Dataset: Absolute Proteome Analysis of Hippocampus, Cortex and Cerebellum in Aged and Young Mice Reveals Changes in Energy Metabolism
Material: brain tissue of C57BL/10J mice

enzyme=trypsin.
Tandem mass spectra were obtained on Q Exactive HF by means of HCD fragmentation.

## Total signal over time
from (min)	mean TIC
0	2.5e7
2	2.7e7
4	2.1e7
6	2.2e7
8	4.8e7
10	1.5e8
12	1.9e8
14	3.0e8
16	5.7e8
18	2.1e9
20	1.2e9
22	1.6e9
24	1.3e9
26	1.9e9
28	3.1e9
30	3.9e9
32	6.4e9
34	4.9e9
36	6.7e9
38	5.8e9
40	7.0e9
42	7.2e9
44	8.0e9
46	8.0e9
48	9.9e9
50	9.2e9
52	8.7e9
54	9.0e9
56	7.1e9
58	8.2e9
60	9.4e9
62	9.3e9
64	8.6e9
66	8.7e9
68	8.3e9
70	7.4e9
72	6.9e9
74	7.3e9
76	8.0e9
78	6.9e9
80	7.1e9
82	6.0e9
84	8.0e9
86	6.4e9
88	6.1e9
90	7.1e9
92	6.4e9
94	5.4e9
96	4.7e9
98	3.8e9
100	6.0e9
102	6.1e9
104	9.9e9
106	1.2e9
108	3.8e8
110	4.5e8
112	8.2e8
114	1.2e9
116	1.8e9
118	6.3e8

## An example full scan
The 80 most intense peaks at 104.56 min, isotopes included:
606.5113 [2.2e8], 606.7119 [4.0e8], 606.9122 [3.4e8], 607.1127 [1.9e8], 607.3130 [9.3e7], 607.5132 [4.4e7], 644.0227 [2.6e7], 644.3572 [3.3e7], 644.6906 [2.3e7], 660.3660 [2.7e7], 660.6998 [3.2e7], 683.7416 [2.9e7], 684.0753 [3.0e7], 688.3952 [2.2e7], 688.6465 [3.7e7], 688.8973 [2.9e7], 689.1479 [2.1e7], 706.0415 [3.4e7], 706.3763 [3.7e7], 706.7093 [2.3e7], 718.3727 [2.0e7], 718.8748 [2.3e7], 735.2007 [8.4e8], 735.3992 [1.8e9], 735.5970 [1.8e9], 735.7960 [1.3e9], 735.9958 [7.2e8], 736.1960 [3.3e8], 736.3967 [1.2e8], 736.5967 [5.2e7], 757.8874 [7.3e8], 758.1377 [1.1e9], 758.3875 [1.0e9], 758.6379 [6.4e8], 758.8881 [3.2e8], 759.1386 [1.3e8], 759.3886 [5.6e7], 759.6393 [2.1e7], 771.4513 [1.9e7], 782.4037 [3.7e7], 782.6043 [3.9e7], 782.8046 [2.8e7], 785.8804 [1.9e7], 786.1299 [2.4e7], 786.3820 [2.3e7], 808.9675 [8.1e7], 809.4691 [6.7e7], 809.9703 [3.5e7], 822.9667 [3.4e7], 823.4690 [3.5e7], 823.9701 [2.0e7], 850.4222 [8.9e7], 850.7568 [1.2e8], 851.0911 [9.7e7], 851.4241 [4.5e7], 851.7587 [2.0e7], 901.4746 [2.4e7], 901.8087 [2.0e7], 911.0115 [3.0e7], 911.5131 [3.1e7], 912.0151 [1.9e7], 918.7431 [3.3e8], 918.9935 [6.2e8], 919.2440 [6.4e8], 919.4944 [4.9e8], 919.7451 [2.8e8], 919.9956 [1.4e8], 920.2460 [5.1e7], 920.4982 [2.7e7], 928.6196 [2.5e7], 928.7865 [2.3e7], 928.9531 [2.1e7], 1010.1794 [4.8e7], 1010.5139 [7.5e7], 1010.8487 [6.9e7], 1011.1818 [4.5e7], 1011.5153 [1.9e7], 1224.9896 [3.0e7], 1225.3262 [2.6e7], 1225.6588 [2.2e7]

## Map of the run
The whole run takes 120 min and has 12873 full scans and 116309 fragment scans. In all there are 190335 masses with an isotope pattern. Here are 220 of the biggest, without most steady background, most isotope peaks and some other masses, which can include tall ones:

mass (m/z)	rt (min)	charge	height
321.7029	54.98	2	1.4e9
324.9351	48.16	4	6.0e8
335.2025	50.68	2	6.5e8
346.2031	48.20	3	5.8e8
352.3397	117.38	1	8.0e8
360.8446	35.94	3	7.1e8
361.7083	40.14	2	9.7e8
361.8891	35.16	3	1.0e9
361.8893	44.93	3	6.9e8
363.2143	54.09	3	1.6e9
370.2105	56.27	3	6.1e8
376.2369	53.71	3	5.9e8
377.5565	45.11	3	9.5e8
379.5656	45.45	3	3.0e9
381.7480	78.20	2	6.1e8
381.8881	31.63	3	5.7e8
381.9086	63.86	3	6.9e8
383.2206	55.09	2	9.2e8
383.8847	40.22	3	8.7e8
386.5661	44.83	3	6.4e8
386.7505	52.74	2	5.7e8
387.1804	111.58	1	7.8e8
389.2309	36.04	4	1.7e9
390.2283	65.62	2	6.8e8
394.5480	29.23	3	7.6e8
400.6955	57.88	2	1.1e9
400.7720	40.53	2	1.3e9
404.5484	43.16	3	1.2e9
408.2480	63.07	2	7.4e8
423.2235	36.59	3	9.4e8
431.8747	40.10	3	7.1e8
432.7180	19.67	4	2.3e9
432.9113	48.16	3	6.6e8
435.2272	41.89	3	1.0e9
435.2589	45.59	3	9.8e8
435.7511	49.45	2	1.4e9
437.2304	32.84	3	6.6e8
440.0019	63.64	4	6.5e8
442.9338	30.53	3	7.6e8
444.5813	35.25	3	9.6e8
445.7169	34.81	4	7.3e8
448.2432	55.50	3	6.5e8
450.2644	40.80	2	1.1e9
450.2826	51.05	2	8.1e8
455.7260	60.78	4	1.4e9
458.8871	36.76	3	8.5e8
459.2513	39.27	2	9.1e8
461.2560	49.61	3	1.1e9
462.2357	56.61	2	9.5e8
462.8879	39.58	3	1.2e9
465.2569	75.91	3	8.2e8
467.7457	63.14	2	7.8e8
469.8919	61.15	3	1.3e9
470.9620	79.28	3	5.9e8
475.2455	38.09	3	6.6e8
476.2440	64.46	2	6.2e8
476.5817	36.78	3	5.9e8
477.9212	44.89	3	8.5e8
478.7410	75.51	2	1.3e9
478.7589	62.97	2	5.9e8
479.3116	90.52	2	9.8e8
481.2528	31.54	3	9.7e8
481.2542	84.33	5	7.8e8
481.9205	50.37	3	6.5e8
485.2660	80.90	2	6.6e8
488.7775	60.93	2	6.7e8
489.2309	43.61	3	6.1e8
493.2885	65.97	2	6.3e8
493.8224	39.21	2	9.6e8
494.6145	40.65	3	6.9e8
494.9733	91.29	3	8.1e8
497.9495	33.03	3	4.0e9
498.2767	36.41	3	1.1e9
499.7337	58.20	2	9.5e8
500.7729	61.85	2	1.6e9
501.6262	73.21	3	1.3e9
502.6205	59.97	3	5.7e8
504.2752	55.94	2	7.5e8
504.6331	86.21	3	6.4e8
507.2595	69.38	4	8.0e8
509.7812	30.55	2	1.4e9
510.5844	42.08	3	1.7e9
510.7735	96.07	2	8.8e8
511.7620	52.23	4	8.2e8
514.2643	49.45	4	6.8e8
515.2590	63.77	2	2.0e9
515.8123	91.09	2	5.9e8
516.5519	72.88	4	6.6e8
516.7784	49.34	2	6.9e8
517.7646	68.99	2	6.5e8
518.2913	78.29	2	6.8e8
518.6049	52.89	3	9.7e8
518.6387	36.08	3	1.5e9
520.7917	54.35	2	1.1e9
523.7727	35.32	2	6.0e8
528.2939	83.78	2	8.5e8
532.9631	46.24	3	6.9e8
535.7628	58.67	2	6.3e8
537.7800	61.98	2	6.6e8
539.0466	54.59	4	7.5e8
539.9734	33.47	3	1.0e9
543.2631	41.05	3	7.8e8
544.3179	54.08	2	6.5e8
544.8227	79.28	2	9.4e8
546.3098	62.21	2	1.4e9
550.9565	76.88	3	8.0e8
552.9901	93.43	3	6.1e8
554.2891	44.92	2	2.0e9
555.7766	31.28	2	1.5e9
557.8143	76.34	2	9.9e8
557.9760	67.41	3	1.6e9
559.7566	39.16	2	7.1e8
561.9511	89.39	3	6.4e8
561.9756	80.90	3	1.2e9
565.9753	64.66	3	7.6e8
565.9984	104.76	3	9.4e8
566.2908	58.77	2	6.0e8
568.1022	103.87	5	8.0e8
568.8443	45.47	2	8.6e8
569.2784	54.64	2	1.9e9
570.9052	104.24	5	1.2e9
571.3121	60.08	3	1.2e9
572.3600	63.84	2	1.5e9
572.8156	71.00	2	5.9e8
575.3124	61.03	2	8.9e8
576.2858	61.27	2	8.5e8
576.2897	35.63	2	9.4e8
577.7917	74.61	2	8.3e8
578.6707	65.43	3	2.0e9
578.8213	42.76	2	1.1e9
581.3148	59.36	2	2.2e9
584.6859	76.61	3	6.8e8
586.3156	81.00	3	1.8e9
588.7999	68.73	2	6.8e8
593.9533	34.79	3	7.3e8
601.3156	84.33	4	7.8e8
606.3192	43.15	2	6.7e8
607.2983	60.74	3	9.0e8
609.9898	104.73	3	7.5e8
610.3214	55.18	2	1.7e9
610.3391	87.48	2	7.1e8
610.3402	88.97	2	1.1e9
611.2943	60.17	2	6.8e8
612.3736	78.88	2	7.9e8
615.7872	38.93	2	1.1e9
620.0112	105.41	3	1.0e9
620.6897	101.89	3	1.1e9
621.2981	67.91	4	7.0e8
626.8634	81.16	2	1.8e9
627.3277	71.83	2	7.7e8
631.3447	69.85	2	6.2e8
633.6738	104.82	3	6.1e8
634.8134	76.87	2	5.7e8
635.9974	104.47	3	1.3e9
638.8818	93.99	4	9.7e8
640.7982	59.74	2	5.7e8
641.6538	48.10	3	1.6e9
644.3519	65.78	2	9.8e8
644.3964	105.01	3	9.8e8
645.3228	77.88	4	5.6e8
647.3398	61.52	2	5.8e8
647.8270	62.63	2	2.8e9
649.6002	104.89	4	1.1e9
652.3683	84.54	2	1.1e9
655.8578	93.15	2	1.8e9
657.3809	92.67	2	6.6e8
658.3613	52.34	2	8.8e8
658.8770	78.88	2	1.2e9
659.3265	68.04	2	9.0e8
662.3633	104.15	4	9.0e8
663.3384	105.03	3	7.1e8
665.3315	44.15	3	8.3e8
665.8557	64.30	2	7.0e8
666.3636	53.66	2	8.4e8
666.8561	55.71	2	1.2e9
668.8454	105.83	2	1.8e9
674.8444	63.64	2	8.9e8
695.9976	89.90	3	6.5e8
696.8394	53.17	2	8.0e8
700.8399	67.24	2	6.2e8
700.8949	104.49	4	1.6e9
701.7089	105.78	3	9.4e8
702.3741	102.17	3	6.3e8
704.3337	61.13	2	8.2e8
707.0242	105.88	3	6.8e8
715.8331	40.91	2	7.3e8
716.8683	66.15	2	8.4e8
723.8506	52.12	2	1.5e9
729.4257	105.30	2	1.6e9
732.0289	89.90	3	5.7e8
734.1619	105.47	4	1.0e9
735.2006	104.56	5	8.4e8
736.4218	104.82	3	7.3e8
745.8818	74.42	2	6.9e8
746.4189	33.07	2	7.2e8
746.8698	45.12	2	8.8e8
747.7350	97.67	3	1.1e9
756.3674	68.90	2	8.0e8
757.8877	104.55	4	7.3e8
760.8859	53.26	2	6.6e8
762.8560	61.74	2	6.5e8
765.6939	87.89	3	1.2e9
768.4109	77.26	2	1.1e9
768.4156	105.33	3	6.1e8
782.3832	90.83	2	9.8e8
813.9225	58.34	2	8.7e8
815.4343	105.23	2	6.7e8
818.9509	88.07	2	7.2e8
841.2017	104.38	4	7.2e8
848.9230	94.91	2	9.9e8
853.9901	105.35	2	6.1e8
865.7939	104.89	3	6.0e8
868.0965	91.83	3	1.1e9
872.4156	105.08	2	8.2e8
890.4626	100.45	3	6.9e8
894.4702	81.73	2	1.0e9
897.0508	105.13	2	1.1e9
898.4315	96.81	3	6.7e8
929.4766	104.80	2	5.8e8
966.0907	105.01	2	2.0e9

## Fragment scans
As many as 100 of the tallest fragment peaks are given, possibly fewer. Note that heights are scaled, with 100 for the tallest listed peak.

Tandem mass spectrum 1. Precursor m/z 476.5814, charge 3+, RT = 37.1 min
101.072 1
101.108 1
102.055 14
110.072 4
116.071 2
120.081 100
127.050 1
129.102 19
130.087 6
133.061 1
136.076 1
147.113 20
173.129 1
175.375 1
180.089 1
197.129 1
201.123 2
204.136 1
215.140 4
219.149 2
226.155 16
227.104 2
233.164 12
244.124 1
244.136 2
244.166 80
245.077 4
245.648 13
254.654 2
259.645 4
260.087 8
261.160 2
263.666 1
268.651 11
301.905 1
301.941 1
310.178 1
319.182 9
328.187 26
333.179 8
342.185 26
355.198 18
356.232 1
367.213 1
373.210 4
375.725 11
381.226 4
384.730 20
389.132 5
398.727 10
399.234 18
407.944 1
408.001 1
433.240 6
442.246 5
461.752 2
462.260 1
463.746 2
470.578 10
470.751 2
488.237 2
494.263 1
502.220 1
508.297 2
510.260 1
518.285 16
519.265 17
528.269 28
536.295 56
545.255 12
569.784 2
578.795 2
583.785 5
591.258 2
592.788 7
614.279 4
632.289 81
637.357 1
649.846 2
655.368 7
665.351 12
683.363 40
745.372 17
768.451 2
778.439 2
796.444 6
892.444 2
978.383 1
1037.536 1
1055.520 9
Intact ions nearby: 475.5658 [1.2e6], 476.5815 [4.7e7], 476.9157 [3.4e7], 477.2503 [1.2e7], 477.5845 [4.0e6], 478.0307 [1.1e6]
Best hit: ELRHFISGDEPK (prob. 0.99)
Source protein: 2',3'-cyclic-nucleotide 3'-phosphodiesterase (Cnp, P16330)
Marked peaks:
101.11  imm K
102.06  a1
110.07  imm H
120.08  imm F
129.10  y1-H2O
130.09  y1-NH3
147.11  y1
173.13  IS-CO internal
201.12  IS internal
215.14  a2
226.16  y2-H2O
227.10  EP internal
233.16  FI-CO internal
244.17  y2
245.08  DE internal
259.65  b4-H2O 2+
260.09  SGD internal
261.16  FI internal
268.65  b4 2+
333.18  b5-H2O 2+
342.19  b5 2+
355.20  y3-H2O
373.21  y3
381.23  b3-H2O
389.13  SGDE internal
398.73  b6 2+
399.23  b3
433.24  b7-H2O 2+
442.25  b7 2+
461.75  b8-H2O 2+
470.58  parent-H2O 3+
470.75  b8 2+
488.24  y4
508.30  a4
518.29  b4-H2O
519.27  b4-NH3
528.27  b9 2+
536.30  b4
545.26  y5
583.79  b10-H2O 2+
592.79  b10 2+
614.28  y6-H2O
632.29  y6
649.85  y11 2+
655.37  a5
665.35  b5-H2O
683.36  b5
745.37  y7
768.45  a6
778.44  b6-H2O
796.44  b6
892.44  y8
1055.52  b9

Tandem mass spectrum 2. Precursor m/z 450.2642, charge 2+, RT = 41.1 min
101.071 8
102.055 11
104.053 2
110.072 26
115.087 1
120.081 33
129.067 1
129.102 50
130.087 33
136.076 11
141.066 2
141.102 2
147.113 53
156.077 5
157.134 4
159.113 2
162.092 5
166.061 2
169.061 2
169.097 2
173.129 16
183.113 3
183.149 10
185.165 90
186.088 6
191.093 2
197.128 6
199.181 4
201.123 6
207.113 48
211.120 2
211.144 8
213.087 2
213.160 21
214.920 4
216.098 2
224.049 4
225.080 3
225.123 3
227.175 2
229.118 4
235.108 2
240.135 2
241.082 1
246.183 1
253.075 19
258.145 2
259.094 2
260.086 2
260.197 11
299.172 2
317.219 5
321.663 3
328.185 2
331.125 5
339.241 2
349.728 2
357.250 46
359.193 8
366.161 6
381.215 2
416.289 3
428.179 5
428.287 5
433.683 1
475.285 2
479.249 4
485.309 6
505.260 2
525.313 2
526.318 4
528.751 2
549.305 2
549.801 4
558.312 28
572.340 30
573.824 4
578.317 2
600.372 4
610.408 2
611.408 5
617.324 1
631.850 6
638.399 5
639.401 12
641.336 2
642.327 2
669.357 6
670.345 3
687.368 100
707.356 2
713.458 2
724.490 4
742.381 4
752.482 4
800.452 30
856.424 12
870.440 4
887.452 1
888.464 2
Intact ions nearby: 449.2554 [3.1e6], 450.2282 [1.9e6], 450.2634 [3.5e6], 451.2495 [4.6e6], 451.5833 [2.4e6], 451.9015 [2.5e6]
Best hit: VLDSGAPIK (prob. 0.99)
Source protein: ATP synthase F(1) complex catalytic subunit beta, mitochondrial (Atp5f1b, P56480)
Marked peaks:
101.07  GA-CO internal
129.07  GA internal
129.10  y1-H2O
130.09  y1-NH3
141.10  AP-CO internal
147.11  y1
169.10  AP internal
183.15  PI-CO internal
185.17  a2
201.12  LD-CO internal
211.14  PI internal
213.16  b2
216.10  SGA internal
229.12  LD internal
260.09  DSG internal
260.20  y2
328.19  b3
331.13  DSGA internal
339.24  y3-H2O
357.25  y3
428.29  y4
485.31  y5
572.34  y6
669.36  y7-H2O
670.35  y7-NH3
687.37  y7
800.45  y8

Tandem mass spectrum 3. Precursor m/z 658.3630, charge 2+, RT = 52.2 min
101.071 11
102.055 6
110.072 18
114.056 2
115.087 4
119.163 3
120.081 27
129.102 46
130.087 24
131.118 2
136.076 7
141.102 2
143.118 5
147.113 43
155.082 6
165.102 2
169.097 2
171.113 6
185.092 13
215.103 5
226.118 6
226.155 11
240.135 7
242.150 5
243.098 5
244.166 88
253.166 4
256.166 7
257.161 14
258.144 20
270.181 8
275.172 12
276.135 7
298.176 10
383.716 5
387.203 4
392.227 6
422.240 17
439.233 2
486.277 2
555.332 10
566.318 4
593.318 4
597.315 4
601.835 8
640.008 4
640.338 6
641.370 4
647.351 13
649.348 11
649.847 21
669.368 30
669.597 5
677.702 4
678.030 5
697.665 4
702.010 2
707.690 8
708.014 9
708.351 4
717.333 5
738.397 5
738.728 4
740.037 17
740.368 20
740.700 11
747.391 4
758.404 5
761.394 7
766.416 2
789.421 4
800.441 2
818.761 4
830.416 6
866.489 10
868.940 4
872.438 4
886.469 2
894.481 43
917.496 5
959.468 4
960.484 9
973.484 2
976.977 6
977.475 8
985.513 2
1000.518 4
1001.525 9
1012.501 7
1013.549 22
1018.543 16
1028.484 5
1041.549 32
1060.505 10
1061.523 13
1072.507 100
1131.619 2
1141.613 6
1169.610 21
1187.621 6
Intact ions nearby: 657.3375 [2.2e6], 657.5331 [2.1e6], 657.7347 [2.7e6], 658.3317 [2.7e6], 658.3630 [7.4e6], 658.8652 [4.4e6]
Best hit: (ac)-AALTRNPQFQK (prob. 0.99)
Source protein: Glucose-6-phosphate isomerase (Gpi, P06745)
Marked peaks:
101.07  imm Q
114.06  b1
120.08  imm F
129.10  y1-H2O
130.09  y1-NH3
147.11  y1
185.09  b2
257.16  y2-H2O
258.14  y2-NH3
270.18  a3
275.17  y2
298.18  b3
383.72  b7 2+
422.24  y3
439.23  b8-NH3 2+
566.32  y9 2+
593.32  y10-NH3 2+
601.84  y10 2+
641.37  a6
647.35  y5
649.85  parent-NH3 2+
669.37  b6
761.39  y6
766.42  b7
866.49  a8
894.48  b8
917.50  y7
1001.53  y8-NH3
1013.55  a9
1018.54  y8
1041.55  b9
1131.62  y9
1141.61  a10
1169.61  b10

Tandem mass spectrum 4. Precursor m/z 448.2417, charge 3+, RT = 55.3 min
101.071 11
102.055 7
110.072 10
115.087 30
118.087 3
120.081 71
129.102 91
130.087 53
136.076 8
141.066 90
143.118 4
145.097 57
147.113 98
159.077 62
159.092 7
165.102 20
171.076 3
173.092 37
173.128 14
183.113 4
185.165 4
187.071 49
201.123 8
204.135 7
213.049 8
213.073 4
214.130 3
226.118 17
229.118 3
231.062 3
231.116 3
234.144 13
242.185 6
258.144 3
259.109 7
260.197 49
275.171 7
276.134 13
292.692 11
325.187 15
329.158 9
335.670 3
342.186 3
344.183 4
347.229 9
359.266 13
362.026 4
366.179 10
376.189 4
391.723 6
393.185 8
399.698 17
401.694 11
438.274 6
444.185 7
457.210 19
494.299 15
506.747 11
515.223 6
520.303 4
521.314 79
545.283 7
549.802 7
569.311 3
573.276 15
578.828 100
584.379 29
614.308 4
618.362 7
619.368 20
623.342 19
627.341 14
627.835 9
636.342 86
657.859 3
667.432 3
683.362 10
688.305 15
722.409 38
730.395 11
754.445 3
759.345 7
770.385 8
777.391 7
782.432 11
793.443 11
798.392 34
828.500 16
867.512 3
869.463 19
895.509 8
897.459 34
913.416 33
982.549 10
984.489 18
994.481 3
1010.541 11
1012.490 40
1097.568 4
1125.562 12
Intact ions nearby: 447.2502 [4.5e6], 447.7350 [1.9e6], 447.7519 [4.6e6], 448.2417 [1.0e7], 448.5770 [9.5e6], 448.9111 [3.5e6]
Best hit: ADDGRPFPQVIK (prob. 0.99)
Source protein: Fructose-bisphosphate aldolase A (Aldoa, P05064)
Marked peaks:
101.07  imm Q
120.08  imm F
129.10  y1-H2O
130.09  y1-NH3
147.11  y1
159.08  a2
187.07  b2
214.13  GR internal
226.12  PQ internal
231.06  DD internal
242.19  y2-H2O
260.20  y2
292.69  y5 2+
325.19  PQV internal
329.16  DGR internal
359.27  y3
438.27  PQVI internal
444.19  DDGR internal
515.22  b5
521.31  y9 2+
569.31  PFPQV internal
578.83  y10 2+
584.38  y5
627.34  y11-H2O 2+
627.84  y11-NH3 2+
636.34  y11 2+
759.35  b7
828.50  y7

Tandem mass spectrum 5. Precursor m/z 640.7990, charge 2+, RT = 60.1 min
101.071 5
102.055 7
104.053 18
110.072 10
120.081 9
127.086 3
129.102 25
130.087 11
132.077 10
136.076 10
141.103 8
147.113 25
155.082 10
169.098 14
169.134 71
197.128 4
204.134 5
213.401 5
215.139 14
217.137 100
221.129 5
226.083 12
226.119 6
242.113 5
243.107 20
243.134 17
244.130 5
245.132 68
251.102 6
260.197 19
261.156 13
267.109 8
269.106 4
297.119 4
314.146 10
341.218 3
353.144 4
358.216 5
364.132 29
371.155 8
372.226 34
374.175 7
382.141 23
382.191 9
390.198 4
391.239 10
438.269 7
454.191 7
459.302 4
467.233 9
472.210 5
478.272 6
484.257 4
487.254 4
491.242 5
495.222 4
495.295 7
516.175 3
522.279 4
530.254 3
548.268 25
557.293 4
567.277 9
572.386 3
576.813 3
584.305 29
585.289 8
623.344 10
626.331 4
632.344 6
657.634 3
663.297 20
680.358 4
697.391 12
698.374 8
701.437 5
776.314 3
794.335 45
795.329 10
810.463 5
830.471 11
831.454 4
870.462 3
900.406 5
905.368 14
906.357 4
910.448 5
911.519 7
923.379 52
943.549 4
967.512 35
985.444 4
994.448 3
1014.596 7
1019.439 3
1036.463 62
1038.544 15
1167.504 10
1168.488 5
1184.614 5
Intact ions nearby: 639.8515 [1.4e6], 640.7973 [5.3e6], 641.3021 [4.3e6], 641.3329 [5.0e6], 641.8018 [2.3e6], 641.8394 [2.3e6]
Best hit: LMIEMDGTENK (prob. 0.99)
Source protein: Alpha-enolase (Eno1, P17182)
Marked peaks:
102.06  imm E
104.05  imm M
129.10  y1-H2O
130.09  y1-NH3
147.11  y1
217.14  a2
244.13  y2-NH3
245.13  b2
261.16  y2
358.22  b3
374.18  MIE internal
390.20  y3
487.25  b4
491.24  y4
530.25  y5-H2O
548.27  y5
663.30  y6
794.34  y7
905.37  y8-H2O
906.36  y8-NH3
923.38  y8
1019.44  y9-NH3
1036.46  y9
1167.50  y10

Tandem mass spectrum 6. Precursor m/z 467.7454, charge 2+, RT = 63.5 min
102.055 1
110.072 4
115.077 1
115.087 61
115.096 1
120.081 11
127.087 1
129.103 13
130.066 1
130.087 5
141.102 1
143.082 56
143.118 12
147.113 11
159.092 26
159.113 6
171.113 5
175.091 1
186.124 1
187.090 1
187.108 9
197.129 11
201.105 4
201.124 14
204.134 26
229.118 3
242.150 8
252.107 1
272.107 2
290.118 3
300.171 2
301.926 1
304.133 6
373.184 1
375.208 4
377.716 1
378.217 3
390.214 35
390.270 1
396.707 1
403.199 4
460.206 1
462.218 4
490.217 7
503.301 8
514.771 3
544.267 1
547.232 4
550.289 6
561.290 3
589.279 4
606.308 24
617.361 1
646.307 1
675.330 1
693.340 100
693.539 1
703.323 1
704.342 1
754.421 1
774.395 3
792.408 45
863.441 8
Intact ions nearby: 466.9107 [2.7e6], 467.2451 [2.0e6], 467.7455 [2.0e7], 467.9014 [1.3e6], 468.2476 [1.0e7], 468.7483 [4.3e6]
Best hit: AAVSCLWGK (prob. 0.99)
Source protein: Hemoglobin subunit beta-1 (Hbb-b1, P02088) (or a close relative)
Marked peaks:
115.09  a2
129.10  y1-H2O
130.09  y1-NH3
143.08  b2
143.12  AV-CO internal
147.11  y1
159.09  imm W
171.11  AV internal
186.12  y2-H2O
187.11  y2-NH3
204.13  y2
242.15  b3
272.11  VSC-H2O internal
290.12  VSC internal
300.17  LW internal
304.13  SCL internal
373.18  y3-NH3
390.21  y3
396.71  y7 2+
403.20  VSCL internal
503.30  y4
589.28  y5-NH3
606.31  y5
675.33  y6-H2O
693.34  y6
774.40  y7-H2O
792.41  y7
863.44  y8

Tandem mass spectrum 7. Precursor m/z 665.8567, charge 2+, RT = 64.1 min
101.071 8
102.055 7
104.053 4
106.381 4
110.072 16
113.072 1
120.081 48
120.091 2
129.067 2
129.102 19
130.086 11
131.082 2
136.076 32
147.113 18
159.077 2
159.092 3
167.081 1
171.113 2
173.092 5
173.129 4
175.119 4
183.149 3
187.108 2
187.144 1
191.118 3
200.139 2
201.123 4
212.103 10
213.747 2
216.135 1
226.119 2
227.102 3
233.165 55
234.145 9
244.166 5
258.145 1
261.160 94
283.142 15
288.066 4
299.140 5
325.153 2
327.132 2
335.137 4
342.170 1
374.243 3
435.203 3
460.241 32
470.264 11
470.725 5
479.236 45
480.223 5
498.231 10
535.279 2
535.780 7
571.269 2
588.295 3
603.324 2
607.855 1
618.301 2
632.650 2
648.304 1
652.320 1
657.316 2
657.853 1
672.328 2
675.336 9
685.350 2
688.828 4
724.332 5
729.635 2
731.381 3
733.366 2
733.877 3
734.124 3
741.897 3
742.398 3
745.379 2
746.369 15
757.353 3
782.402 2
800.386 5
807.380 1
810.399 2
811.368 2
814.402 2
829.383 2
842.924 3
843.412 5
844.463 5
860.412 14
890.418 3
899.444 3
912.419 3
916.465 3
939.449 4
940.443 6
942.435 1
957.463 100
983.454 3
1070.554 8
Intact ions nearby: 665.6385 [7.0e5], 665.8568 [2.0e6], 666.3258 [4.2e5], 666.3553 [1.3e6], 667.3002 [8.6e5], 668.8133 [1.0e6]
Best hit: FLIPNASQPESK (prob. 0.99)
Source protein: 14-3-3 protein zeta/delta (Ywhaz, P63101)
Marked peaks:
101.07  imm Q
102.06  imm E
120.08  imm F
129.10  y1-H2O
130.09  y1-NH3
131.08  AS-CO internal
147.11  y1
159.08  AS internal
212.10  PN internal
216.14  y2-H2O
226.12  QP internal
227.10  PE internal
233.17  a2
234.15  y2
261.16  b2
283.14  PNA internal
374.24  b3
460.24  y4
470.73  y9-NH3 2+
479.24  y9 2+
498.23  PNASQ internal
535.78  y10 2+
571.27  y5-NH3
588.30  y5
657.32  y6-H2O
675.34  y6
746.37  y7
860.41  y8
939.45  y9-H2O
940.44  y9-NH3
957.46  y9
1070.55  y10

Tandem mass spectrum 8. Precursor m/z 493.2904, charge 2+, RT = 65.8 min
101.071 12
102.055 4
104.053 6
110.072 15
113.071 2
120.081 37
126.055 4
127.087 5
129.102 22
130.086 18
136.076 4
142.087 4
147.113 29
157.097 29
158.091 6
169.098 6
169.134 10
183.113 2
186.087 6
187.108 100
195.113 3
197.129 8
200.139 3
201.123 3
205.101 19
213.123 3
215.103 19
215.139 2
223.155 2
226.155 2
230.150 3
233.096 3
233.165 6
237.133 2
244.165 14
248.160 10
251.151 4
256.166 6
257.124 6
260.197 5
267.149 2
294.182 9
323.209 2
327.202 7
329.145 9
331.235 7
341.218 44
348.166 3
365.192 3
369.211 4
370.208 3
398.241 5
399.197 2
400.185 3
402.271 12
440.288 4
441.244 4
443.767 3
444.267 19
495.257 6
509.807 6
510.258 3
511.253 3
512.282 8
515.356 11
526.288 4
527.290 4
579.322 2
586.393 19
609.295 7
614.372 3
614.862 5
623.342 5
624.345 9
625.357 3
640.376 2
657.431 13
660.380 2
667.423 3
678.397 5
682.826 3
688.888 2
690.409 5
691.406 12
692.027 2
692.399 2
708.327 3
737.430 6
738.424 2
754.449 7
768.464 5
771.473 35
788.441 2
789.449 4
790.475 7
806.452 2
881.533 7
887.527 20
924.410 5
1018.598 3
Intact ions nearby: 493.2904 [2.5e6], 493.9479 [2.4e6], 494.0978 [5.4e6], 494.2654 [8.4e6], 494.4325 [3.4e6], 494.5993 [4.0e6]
Best hit: DVNAAIAAIK (prob. 0.99)
Source protein: Tubulin alpha-4A chain (Tuba4a, P68368)
Marked peaks:
129.10  y1-H2O
130.09  y1-NH3
147.11  y1
187.11  a2
215.10  b2
256.17  AAI internal
257.12  NAA internal
260.20  y2
327.20  AAIA internal
329.15  b3
331.24  y3
370.21  NAAI internal
400.19  b4
402.27  y4
515.36  y5
586.39  y6
657.43  y7
754.45  y8-NH3
771.47  y8

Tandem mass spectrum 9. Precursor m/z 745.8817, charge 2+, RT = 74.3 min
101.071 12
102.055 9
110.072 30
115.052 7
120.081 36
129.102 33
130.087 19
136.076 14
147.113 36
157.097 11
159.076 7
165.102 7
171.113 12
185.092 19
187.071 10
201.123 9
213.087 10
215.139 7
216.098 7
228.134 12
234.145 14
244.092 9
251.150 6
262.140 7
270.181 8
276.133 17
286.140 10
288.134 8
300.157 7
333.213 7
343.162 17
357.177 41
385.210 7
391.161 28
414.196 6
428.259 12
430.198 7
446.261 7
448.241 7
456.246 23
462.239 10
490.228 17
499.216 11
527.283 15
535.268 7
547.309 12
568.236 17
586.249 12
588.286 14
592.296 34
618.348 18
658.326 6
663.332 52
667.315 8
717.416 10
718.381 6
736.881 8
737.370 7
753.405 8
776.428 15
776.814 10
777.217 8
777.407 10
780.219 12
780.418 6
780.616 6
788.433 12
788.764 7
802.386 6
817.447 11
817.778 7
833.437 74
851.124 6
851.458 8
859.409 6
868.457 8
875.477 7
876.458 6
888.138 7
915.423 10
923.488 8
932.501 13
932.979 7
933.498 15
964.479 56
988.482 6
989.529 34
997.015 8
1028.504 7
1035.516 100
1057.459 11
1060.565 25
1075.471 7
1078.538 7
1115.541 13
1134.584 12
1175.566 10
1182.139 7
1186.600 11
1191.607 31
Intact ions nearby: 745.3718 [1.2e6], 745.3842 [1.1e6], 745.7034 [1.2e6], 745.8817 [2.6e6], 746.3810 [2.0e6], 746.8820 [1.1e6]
Best hit: ADIGVAMGIAGSDVSK (prob. 0.99)
Source protein: Sodium/potassium-transporting ATPase subunit alpha-3 (Atp1a3, Q6PIC6)
Marked peaks:
129.10  y1-H2O
130.09  y1-NH3
147.11  y1
157.10  GV internal
159.08  a2
171.11  IG internal
187.07  b2
216.10  AGS internal
228.13  GVA internal
234.15  y2
270.18  IGV internal
286.14  DIG internal
300.16  b3
333.21  y3
357.18  b4
385.21  DIGV internal
448.24  y4
456.25  b5
527.28  b6
535.27  y5
592.30  y6
658.33  b7
663.33  y7
736.88  parent-H2O 2+
737.37  parent-NH3 2+
833.44  y9
964.48  y10
1035.52  y11
1134.58  y12
1191.61  y13
Likely interfering peptide: FQDVPSAGGESVAGGGTVATALDK (3+), giving y2 262.14, b2 276.13, b3 391.16, y4 446.26, b4 490.23, y5 547.31, y6 618.35, y7 717.42, y10 932.50, y11 989.53, y12 1060.57, b11 1075.47

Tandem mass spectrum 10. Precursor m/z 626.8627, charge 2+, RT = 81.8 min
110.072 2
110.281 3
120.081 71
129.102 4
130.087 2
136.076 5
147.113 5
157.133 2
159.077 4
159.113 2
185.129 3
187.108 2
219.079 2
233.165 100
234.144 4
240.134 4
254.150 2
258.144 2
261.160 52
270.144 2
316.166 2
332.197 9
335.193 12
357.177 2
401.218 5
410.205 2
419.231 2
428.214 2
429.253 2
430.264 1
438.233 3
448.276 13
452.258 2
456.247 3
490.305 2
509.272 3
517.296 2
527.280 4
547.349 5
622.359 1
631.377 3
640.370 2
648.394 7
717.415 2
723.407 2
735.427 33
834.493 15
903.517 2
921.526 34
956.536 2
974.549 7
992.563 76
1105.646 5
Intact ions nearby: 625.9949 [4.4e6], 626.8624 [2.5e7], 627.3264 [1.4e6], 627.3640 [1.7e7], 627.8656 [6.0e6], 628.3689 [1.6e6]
Best hit: FLASVSTVLTSK (prob. 0.50) / FIASVSTVLTSK (prob. 0.50)
Source protein: Hemoglobin subunit alpha (Hba, P01942) (or a close relative)
Marked peaks for the first candidate:
120.08  imm F
129.10  y1-H2O
130.09  y1-NH3
147.11  y1
157.13  LA-CO internal
159.08  AS internal
159.11  SV-CO internal
185.13  LA internal
187.11  SV internal
233.17  a2
234.14  y2
240.13  ASV-H2O internal
258.14  ASV internal
261.16  b2
332.20  b3
335.19  y3
401.22  b4-H2O
419.23  b4
430.26  y4-H2O
448.28  y4
452.26  y9-H2O 2+
547.35  y5
648.39  y6
717.42  y7-H2O
735.43  y7
834.49  y8
903.52  y9-H2O
921.53  y9
974.55  y10-H2O
992.56  y10
1105.65  y11

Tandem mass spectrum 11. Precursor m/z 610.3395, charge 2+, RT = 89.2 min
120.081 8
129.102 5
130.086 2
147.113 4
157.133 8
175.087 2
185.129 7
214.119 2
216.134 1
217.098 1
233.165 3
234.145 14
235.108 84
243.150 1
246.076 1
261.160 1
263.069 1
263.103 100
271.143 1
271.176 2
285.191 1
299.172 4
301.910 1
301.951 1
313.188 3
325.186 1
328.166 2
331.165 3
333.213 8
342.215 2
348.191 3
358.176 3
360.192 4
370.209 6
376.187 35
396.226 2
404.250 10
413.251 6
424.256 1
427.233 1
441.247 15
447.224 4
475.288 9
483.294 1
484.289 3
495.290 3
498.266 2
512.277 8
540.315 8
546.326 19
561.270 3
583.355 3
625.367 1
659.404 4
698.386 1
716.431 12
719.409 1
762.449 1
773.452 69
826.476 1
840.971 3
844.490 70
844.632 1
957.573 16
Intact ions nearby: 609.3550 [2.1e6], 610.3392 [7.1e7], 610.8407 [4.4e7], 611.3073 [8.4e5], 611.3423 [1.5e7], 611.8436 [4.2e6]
Best hit: DFLAGGIAAAVSK (prob. 0.99)
Source protein: ADP/ATP translocase 1 (Slc25a4, P48962)
Marked peaks:
120.08  imm F
129.10  y1-H2O
130.09  y1-NH3
147.11  y1
157.13  LA-CO internal
185.13  LA internal
214.12  AAA internal
216.13  y2-H2O
233.17  FL-CO internal
234.15  y2
235.11  a2
261.16  FL internal
263.10  b2
299.17  LAGG internal
313.19  GIAA internal
333.21  y3
348.19  a3
358.18  b3-H2O
376.19  b3
404.25  y4
447.22  b4
475.29  y5
546.33  y6
561.27  b6
659.40  y7
716.43  y8
773.45  y9
826.48  y10-H2O
844.49  y10
957.57  y11

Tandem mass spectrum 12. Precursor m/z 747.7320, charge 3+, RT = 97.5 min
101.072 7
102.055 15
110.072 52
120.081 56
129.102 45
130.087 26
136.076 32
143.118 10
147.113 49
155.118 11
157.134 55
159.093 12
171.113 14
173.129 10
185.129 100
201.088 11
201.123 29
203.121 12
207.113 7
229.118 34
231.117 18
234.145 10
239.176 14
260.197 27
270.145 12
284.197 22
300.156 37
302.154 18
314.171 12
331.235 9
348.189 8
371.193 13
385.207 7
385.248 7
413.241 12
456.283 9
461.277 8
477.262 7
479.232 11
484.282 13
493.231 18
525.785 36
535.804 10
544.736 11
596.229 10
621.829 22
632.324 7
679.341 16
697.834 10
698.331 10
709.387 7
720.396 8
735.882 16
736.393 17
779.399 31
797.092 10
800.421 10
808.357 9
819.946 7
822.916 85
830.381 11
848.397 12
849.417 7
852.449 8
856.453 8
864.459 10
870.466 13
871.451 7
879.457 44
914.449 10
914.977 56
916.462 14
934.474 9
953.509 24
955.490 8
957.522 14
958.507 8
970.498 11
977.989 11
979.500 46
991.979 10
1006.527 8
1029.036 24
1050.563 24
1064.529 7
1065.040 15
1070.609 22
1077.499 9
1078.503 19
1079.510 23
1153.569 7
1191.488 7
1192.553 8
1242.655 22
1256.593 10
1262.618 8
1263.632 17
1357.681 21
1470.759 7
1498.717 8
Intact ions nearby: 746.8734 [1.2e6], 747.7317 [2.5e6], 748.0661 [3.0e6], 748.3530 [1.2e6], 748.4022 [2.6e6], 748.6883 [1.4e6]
Best hit: LAVEALSSLDGDLSGRYYALK (prob. 0.99)
Source protein: Creatine kinase B-type (Ckb, Q04447)
Marked peaks:
102.06  imm E
129.10  y1-H2O
130.09  y1-NH3
136.08  imm Y
143.12  AV-CO internal
147.11  y1
157.13  a2
171.11  AV internal
173.13  LS-CO internal
185.13  b2
201.09  EA internal
201.12  LS internal
229.12  VE internal
260.20  y2
284.20  b3
300.16  AVE internal
314.17  EAL internal
331.24  y3
371.19  AVEA internal
413.24  b4
456.28  a5
484.28  b5
535.80  y9 2+
621.83  y11 2+
679.34  y12 2+
735.88  y13 2+
779.40  y14 2+
822.92  y15 2+
879.46  y16 2+
914.98  y17 2+
957.52  y8
970.50  y18-H2O 2+
979.50  y18 2+
1029.04  y19 2+
1070.61  y9
1153.57  b12-H2O
1242.66  y11
1357.68  y12
1470.76  y13
Likely interfering peptide: FSEHFSIHCCPPFTFLNSK (3+), giving y2 234.15, y3 348.19, y6 709.39, b7 848.40, y7 856.45, y8 953.51, y9 1050.56

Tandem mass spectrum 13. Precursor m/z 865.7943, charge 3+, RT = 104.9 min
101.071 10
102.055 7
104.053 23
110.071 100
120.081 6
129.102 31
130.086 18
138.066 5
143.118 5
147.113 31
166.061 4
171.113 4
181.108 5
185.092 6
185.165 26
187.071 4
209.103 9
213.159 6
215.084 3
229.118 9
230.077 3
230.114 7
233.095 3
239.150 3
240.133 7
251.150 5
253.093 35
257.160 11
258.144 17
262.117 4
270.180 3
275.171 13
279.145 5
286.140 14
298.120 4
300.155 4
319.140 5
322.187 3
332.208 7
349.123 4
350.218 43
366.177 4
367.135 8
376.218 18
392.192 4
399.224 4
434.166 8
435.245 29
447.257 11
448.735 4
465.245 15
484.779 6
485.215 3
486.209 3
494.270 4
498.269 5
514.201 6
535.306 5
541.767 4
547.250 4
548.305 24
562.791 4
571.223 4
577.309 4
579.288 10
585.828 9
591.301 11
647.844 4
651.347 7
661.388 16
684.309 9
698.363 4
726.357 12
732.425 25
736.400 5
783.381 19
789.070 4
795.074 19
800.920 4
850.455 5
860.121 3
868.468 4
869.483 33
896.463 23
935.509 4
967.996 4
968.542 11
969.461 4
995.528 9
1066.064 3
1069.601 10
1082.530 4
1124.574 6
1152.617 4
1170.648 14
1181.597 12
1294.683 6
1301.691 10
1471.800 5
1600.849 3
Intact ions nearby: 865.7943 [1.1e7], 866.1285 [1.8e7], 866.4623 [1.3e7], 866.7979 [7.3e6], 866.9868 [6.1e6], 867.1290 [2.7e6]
Best hit: VIHDNFGIVEGLMTTVHAITATQK (prob. 0.99)
Source protein: Glyceraldehyde-3-phosphate dehydrogenase (Gapdh, P16858)
Marked peaks:
101.07  imm Q
102.06  imm E
104.05  imm M
110.07  imm H
120.08  imm F
129.10  y1-H2O
130.09  y1-NH3
143.12  GI-CO internal
147.11  y1
171.11  GI internal
181.11  HA-CO internal
185.17  a2
187.07  EG internal
209.10  HA internal
213.16  b2
215.08  MT-H2O internal
229.12  VE internal
230.08  DN internal
230.11  TQ internal
233.10  MT internal
251.15  IH internal
253.09  HD internal
257.16  y2-H2O
258.14  y2-NH3
262.12  NF internal
270.18  GIV internal
275.17  y2
286.14  VEG internal
300.16  EGL internal
319.14  NFG internal
322.19  HAI internal
332.21  b3-H2O
350.22  b3
366.18  IHD internal
367.14  HDN internal
376.22  y3
392.19  b7 2+
399.22  GIVE internal
434.17  DNFG internal
435.25  y8 2+
447.26  y4
448.74  b8 2+
465.25  b4
484.78  y9 2+
498.27  b9 2+
514.20  HDNF internal
535.31  y10 2+
548.31  y5
562.79  b10 2+
577.31  y11-NH3 2+
579.29  b5
585.83  y11 2+
591.30  b11 2+
647.84  b12 2+
651.35  y12 2+
661.39  y6
698.36  a6
726.36  b6
732.43  y7
736.40  y14 2+
783.38  b7
795.07  y22 3+
800.92  y15 2+
850.46  y16 2+
860.12  parent-NH3 3+
868.47  a8
869.48  y8
896.46  b8
935.51  y18 2+
968.00  b18 2+
995.53  b9
1066.06  y20 2+
1069.60  y10
1124.57  b10
1170.65  y11
1181.60  b11
1294.68  b12
1301.69  y12
1471.80  y14
1600.85  y15

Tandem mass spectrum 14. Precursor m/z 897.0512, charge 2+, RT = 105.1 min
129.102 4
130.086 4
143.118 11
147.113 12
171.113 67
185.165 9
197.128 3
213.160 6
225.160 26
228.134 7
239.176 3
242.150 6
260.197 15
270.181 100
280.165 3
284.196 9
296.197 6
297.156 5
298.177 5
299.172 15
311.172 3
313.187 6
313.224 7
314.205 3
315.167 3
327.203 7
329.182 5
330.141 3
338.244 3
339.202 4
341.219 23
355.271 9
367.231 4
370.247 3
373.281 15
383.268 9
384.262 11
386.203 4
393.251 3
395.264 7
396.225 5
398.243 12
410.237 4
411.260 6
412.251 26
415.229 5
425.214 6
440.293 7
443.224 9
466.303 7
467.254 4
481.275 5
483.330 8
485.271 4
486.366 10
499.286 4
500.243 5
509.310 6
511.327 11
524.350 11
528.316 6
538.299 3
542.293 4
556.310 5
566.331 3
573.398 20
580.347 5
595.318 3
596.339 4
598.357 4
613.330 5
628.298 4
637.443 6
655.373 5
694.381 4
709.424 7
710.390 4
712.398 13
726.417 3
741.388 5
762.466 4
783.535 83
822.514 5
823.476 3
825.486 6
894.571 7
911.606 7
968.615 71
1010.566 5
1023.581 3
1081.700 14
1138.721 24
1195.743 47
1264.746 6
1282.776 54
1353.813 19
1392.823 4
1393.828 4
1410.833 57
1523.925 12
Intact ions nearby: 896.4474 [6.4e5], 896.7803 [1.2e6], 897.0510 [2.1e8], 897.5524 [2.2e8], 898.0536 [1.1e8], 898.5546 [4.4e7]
Best hit: VAVLGASGGIGQPLSLLLK (prob. 0.99)
Source protein: Malate dehydrogenase, mitochondrial (Mdh2, P08249)
Marked peaks:
129.10  y1-H2O
130.09  y1-NH3
143.12  a2
147.11  y1
171.11  b2
185.17  VL-CO internal
213.16  VL internal
228.13  GGI internal
242.15  LGA internal
260.20  y2
270.18  b3
280.17  PLS-H2O internal
284.20  AVL internal
296.20  LSL-H2O internal
298.18  PLS internal
299.17  IGQ internal
314.21  LSL internal
315.17  SGGI internal
329.18  LGAS internal
339.20  QPL internal
341.22  AVLG internal
355.27  y3-H2O
373.28  y3
383.27  b4
396.23  IGQP internal
411.26  PLSL internal
440.29  b5
483.33  a6
486.37  y4
511.33  b6
573.40  y5
580.35  b7-H2O
598.36  b7
655.37  b8
712.40  b9
762.47  y16 2+
783.54  y7
825.49  b10
894.57  y8-NH3
968.62  y9
1010.57  b12
1081.70  y10
1138.72  y11
1195.74  y12
1282.78  y13
1353.81  y14
1392.82  y15-H2O
1393.83  y15-H2O isotope
1410.83  y15
1523.93  y16

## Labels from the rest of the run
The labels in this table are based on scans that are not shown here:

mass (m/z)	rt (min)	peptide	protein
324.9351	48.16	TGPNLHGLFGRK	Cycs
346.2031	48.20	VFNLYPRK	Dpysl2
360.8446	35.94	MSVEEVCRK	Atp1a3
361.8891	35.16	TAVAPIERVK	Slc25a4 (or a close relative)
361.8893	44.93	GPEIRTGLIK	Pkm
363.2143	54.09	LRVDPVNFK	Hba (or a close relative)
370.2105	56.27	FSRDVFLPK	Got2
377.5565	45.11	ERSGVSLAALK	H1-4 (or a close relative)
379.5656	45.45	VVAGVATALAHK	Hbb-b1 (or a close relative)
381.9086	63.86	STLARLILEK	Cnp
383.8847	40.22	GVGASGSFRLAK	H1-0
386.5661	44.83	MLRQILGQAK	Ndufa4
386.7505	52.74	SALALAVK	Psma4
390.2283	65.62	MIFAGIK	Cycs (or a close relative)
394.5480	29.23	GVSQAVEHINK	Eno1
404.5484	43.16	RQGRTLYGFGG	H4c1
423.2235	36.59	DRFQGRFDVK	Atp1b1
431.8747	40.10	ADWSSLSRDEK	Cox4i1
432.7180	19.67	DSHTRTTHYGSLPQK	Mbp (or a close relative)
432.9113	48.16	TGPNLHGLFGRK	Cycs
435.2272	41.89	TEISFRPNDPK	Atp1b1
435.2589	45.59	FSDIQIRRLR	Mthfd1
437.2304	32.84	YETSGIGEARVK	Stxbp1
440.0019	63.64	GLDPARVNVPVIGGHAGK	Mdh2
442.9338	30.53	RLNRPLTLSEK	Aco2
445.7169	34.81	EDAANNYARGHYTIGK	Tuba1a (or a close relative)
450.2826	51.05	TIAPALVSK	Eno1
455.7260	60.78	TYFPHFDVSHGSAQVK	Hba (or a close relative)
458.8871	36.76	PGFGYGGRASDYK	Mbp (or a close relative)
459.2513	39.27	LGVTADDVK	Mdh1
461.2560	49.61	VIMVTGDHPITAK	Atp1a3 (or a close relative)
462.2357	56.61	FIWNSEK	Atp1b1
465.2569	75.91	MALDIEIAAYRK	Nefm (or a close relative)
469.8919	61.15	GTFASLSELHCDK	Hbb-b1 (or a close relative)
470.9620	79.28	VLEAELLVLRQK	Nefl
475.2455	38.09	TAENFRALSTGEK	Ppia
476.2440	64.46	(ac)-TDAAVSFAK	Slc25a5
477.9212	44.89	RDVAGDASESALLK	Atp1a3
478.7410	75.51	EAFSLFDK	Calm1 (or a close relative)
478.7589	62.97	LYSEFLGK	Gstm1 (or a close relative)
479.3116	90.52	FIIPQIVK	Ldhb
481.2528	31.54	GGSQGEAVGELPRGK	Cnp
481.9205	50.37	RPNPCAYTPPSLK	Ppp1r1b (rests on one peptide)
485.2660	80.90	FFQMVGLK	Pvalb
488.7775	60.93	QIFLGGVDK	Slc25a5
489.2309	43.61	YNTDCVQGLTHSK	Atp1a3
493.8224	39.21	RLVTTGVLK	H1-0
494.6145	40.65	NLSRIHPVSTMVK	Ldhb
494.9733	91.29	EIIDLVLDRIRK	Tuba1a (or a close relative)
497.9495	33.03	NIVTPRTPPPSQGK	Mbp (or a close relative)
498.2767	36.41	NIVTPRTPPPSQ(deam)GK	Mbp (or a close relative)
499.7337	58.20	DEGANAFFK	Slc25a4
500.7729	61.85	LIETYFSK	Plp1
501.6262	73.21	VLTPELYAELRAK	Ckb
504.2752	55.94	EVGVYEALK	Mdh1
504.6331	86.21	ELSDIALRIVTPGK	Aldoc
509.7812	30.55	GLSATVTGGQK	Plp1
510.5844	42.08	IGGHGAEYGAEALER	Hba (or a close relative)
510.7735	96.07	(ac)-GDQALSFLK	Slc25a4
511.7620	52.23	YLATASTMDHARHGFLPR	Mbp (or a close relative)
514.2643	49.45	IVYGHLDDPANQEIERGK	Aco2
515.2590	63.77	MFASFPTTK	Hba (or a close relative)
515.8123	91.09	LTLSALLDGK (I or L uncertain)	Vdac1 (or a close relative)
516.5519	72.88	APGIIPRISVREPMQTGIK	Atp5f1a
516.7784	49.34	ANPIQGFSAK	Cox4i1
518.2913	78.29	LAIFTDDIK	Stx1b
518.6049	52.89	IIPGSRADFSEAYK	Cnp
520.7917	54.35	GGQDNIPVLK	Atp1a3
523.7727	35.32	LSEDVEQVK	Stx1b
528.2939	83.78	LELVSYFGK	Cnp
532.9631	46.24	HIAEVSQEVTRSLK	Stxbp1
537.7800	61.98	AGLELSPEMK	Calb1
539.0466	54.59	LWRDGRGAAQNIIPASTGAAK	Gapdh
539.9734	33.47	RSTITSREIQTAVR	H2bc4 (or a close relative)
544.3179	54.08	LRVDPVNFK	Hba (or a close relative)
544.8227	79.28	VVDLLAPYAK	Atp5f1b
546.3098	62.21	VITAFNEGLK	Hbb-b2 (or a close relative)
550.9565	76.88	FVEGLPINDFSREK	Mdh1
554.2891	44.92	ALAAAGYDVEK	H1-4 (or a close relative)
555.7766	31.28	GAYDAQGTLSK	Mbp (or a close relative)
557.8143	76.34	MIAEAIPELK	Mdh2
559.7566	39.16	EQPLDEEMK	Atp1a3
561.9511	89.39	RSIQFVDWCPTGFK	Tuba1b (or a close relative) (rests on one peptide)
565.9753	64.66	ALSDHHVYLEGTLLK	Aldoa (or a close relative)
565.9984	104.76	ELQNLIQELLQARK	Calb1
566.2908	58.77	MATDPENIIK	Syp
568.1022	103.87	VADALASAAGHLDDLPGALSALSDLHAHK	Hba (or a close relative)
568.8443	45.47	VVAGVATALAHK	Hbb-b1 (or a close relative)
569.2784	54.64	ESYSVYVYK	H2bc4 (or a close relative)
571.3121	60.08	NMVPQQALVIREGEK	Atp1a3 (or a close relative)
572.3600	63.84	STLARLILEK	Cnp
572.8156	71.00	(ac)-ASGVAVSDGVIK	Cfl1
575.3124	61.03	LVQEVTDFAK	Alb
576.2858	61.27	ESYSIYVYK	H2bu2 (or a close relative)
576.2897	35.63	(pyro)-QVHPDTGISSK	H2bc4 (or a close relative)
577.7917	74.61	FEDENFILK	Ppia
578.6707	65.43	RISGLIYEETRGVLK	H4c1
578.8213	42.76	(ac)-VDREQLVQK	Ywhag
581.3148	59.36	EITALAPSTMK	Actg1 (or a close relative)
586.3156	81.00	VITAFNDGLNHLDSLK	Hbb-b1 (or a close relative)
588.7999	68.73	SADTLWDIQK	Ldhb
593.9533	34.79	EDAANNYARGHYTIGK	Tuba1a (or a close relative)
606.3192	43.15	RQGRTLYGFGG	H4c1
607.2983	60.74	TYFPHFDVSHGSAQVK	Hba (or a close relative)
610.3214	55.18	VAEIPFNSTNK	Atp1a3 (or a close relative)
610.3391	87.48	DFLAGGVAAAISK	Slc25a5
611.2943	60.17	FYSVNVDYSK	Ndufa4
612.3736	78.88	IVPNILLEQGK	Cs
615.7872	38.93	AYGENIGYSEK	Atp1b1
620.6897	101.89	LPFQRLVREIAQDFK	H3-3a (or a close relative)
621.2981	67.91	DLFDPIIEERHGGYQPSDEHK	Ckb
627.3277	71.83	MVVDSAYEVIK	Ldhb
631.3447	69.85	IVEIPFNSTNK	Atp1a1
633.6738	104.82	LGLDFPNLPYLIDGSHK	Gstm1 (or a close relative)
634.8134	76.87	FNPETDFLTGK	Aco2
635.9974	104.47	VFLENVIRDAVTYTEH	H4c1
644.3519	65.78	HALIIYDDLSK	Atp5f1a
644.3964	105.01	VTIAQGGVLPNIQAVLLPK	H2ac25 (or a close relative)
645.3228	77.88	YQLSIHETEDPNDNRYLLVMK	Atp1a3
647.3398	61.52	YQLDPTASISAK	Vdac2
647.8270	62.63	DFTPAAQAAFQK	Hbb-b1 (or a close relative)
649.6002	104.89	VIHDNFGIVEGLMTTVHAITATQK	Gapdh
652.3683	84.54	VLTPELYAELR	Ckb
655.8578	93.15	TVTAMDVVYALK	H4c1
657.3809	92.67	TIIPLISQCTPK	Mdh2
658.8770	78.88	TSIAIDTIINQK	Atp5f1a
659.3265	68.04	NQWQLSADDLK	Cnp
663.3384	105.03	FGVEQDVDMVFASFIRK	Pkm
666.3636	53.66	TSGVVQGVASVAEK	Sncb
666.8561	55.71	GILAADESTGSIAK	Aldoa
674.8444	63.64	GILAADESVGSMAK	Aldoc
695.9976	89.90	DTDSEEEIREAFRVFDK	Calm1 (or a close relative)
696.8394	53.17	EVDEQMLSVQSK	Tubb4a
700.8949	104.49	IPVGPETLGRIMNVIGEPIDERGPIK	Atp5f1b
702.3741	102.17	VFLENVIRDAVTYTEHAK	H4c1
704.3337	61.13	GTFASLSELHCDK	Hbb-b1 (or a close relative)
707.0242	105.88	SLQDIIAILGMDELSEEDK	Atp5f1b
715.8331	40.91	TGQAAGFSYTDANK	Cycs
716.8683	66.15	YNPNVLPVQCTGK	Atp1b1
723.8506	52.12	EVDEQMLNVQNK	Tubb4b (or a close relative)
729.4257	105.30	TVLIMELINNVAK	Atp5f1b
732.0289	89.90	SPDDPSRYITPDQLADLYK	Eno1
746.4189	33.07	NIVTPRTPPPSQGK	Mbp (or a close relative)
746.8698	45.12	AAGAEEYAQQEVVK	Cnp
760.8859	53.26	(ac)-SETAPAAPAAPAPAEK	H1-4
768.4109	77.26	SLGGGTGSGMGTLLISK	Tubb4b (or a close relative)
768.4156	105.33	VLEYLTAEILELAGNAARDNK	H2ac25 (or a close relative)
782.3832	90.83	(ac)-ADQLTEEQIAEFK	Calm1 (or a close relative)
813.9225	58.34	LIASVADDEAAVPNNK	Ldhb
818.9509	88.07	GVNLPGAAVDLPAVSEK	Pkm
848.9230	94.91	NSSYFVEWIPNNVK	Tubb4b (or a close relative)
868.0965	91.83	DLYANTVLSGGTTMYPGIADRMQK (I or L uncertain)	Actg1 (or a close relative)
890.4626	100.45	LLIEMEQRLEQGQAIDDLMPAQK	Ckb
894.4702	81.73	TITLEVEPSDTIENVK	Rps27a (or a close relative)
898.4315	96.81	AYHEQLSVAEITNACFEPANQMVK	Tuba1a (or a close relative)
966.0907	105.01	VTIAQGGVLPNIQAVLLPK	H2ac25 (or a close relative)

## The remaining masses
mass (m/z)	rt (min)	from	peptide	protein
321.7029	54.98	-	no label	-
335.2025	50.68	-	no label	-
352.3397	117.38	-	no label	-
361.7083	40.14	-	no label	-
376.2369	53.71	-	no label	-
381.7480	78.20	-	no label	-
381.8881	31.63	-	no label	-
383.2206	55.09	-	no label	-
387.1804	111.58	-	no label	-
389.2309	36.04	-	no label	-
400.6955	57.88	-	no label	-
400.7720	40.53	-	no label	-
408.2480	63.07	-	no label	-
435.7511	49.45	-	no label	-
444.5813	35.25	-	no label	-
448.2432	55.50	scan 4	ADDGRPFPQVIK	Aldoa
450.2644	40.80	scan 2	VLDSGAPIK	Atp5f1b
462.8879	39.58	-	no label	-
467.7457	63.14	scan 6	AAVSCLWGK	Hbb-b1 (or a close relative)
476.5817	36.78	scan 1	ELRHFISGDEPK	Cnp
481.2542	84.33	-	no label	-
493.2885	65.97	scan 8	DVNAAIAAIK	Tuba4a
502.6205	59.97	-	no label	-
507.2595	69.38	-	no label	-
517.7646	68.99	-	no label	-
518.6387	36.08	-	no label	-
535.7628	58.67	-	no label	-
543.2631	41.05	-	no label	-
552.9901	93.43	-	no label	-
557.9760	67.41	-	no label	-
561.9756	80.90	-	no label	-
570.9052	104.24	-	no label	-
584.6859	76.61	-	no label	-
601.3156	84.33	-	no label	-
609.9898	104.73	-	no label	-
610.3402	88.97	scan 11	DFLAGGIAAAVSK	Slc25a4
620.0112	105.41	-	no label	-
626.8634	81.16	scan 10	FLASVSTVLTSK (I or L uncertain)	Hba (or a close relative)
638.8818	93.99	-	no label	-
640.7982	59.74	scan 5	LMIEMDGTENK	Eno1
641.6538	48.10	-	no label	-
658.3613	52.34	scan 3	(ac)-AALTRNPQFQK	Gpi
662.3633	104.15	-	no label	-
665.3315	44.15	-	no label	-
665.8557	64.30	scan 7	FLIPNASQPESK	Ywhaz
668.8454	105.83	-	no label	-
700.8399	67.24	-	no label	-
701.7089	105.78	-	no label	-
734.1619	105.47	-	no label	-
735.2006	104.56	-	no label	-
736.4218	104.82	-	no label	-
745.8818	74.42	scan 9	ADIGVAMGIAGSDVSK	Atp1a3
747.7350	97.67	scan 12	LAVEALSSLDGDLSGRYYALK	Ckb
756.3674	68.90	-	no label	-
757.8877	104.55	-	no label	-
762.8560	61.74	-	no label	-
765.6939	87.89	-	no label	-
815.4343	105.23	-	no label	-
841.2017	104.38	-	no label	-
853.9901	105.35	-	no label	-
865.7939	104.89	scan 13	VIHDNFGIVEGLMTTVHAITATQK	Gapdh
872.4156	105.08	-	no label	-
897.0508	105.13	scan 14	VAVLGASGGIGQPLSLLLK	Mdh2
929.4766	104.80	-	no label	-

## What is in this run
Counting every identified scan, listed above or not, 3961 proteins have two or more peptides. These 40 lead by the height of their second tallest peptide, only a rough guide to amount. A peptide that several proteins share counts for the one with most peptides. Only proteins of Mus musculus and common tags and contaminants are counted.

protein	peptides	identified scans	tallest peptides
Hemoglobin subunit beta-1 (Hbb-b1, P02088)	43	160	3.0e9 2.8e9 1.8e9
Isoform 4 of Myelin basic protein (Mbp, P04370-4)	62	296	4.0e9 2.3e9 2.1e9
Histone H2A type 3 (H2ac25, Q8BFU2) (or a close relative)	23	46	2.3e9 2.0e9 6.1e8
Hemoglobin subunit alpha (Hba, P01942)	57	196	2.0e9 1.8e9 1.7e9
Histone H4 (H4c1, P62806)	20	78	2.0e9 1.8e9 1.3e9
Histone H1.4 (H1-4, P43274)	16	36	2.0e9 1.8e9 9.5e8
Tubulin alpha-1A chain (Tuba1a, P68369) (or a close relative)	54	210	1.9e9 1.7e9 1.6e9
ATP synthase F(1) complex catalytic subunit beta, mitochondrial (Atp5f1b, P56480)	46	129	1.6e9 1.6e9 1.4e9
Histone H2B type 1-C/E/G (H2bc4, Q6ZWY9) (or a close relative)	27	65	1.9e9 1.5e9 1.0e9
Myelin proteolipid protein (Plp1, P60202)	10	17	1.6e9 1.4e9 1.0e8
Sodium/potassium-transporting ATPase subunit alpha-3 (Atp1a3, Q6PIC6)	93	310	1.7e9 1.2e9 1.1e9
ATP synthase F(1) complex subunit alpha, mitochondrial (Atp5f1a, Q03265)	63	137	1.5e9 1.2e9 9.8e8
Creatine kinase B-type (Ckb, Q04447)	58	290	1.3e9 1.1e9 1.1e9
Actin, cytoplasmic 2 (Actg1, P63260)	59	230	2.2e9 1.1e9 5.6e8
Tubulin beta-4B chain (Tubb4b, P68372)	64	188	1.5e9 1.1e9 9.9e8
ADP/ATP translocase 1 (Slc25a4, P48962)	29	100	1.8e9 1.1e9 1.0e9
Histone H3.3 (H3-3a, P84244)	18	41	1.1e9 1.1e9 5.4e8
Sodium/potassium-transporting ATPase subunit beta-1 (Atp1b1, P14094)	24	61	1.1e9 1.0e9 9.5e8
Malate dehydrogenase, mitochondrial (Mdh2, P08249)	39	90	1.1e9 9.9e8 9.5e8
Calmodulin-1 (Calm1, P0DP26)	12	43	1.3e9 9.8e8 6.5e8
2',3'-cyclic-nucleotide 3'-phosphodiesterase (Cnp, P16330)	52	118	1.5e9 9.7e8 9.7e8
Guanine nucleotide-binding protein G(o) subunit alpha (Gnao1, P18872)	22	43	1.1e9 9.1e8 4.8e8
L-lactate dehydrogenase B chain (Ldhb, P16125)	35	95	9.8e8 8.7e8 7.7e8
Histone H1.0 (H1-0, P10922)	13	30	9.6e8 8.7e8 5.5e8
Malate dehydrogenase, cytoplasmic (Mdh1, P14152)	28	65	9.1e8 8.0e8 7.5e8
Alpha-enolase (Eno1, P17182)	51	137	8.1e8 7.6e8 5.7e8
Fructose-bisphosphate aldolase A (Aldoa, P05064)	37	83	1.2e9 7.6e8 6.5e8
Glyceraldehyde-3-phosphate dehydrogenase (Gapdh, P16858)	48	168	1.1e9 7.5e8 6.0e8
Pyruvate kinase PKM (Pkm, P52480)	40	127	9.7e8 7.2e8 7.1e8
Cytochrome c oxidase subunit 4 isoform 1, mitochondrial (Cox4i1, P19783)	9	27	7.1e8 6.9e8 1.9e8
Aconitate hydratase, mitochondrial (Aco2, Q99KI0)	54	119	7.6e8 6.8e8 5.7e8
Dihydropyrimidinase-related protein 2 (Dpysl2, O08553)	41	100	7.2e8 6.8e8 5.9e8
14-3-3 protein gamma (Ywhag, P61982)	30	60	1.1e9 6.8e8 3.0e8
Cytochrome c, somatic (Cycs, P62897)	14	41	7.3e8 6.8e8 6.6e8
ADP/ATP translocase 2 (Slc25a5, P51881)	9	25	7.1e8 6.7e8 6.2e8
Neurofilament medium polypeptide (Nefm, P08553)	73	156	8.2e8 6.6e8 4.8e8
Syntaxin-binding protein 1 (Stxbp1, O08599)	61	143	6.9e8 6.6e8 4.7e8
Calbindin (Calb1, P12658)	32	72	9.4e8 6.6e8 5.2e8
Peptidyl-prolyl cis-trans isomerase A (Ppia, P17742)	20	61	8.3e8 6.6e8 2.1e8
Fructose-bisphosphate aldolase C (Aldoc, P05063)	27	90	8.9e8 6.4e8 1.8e8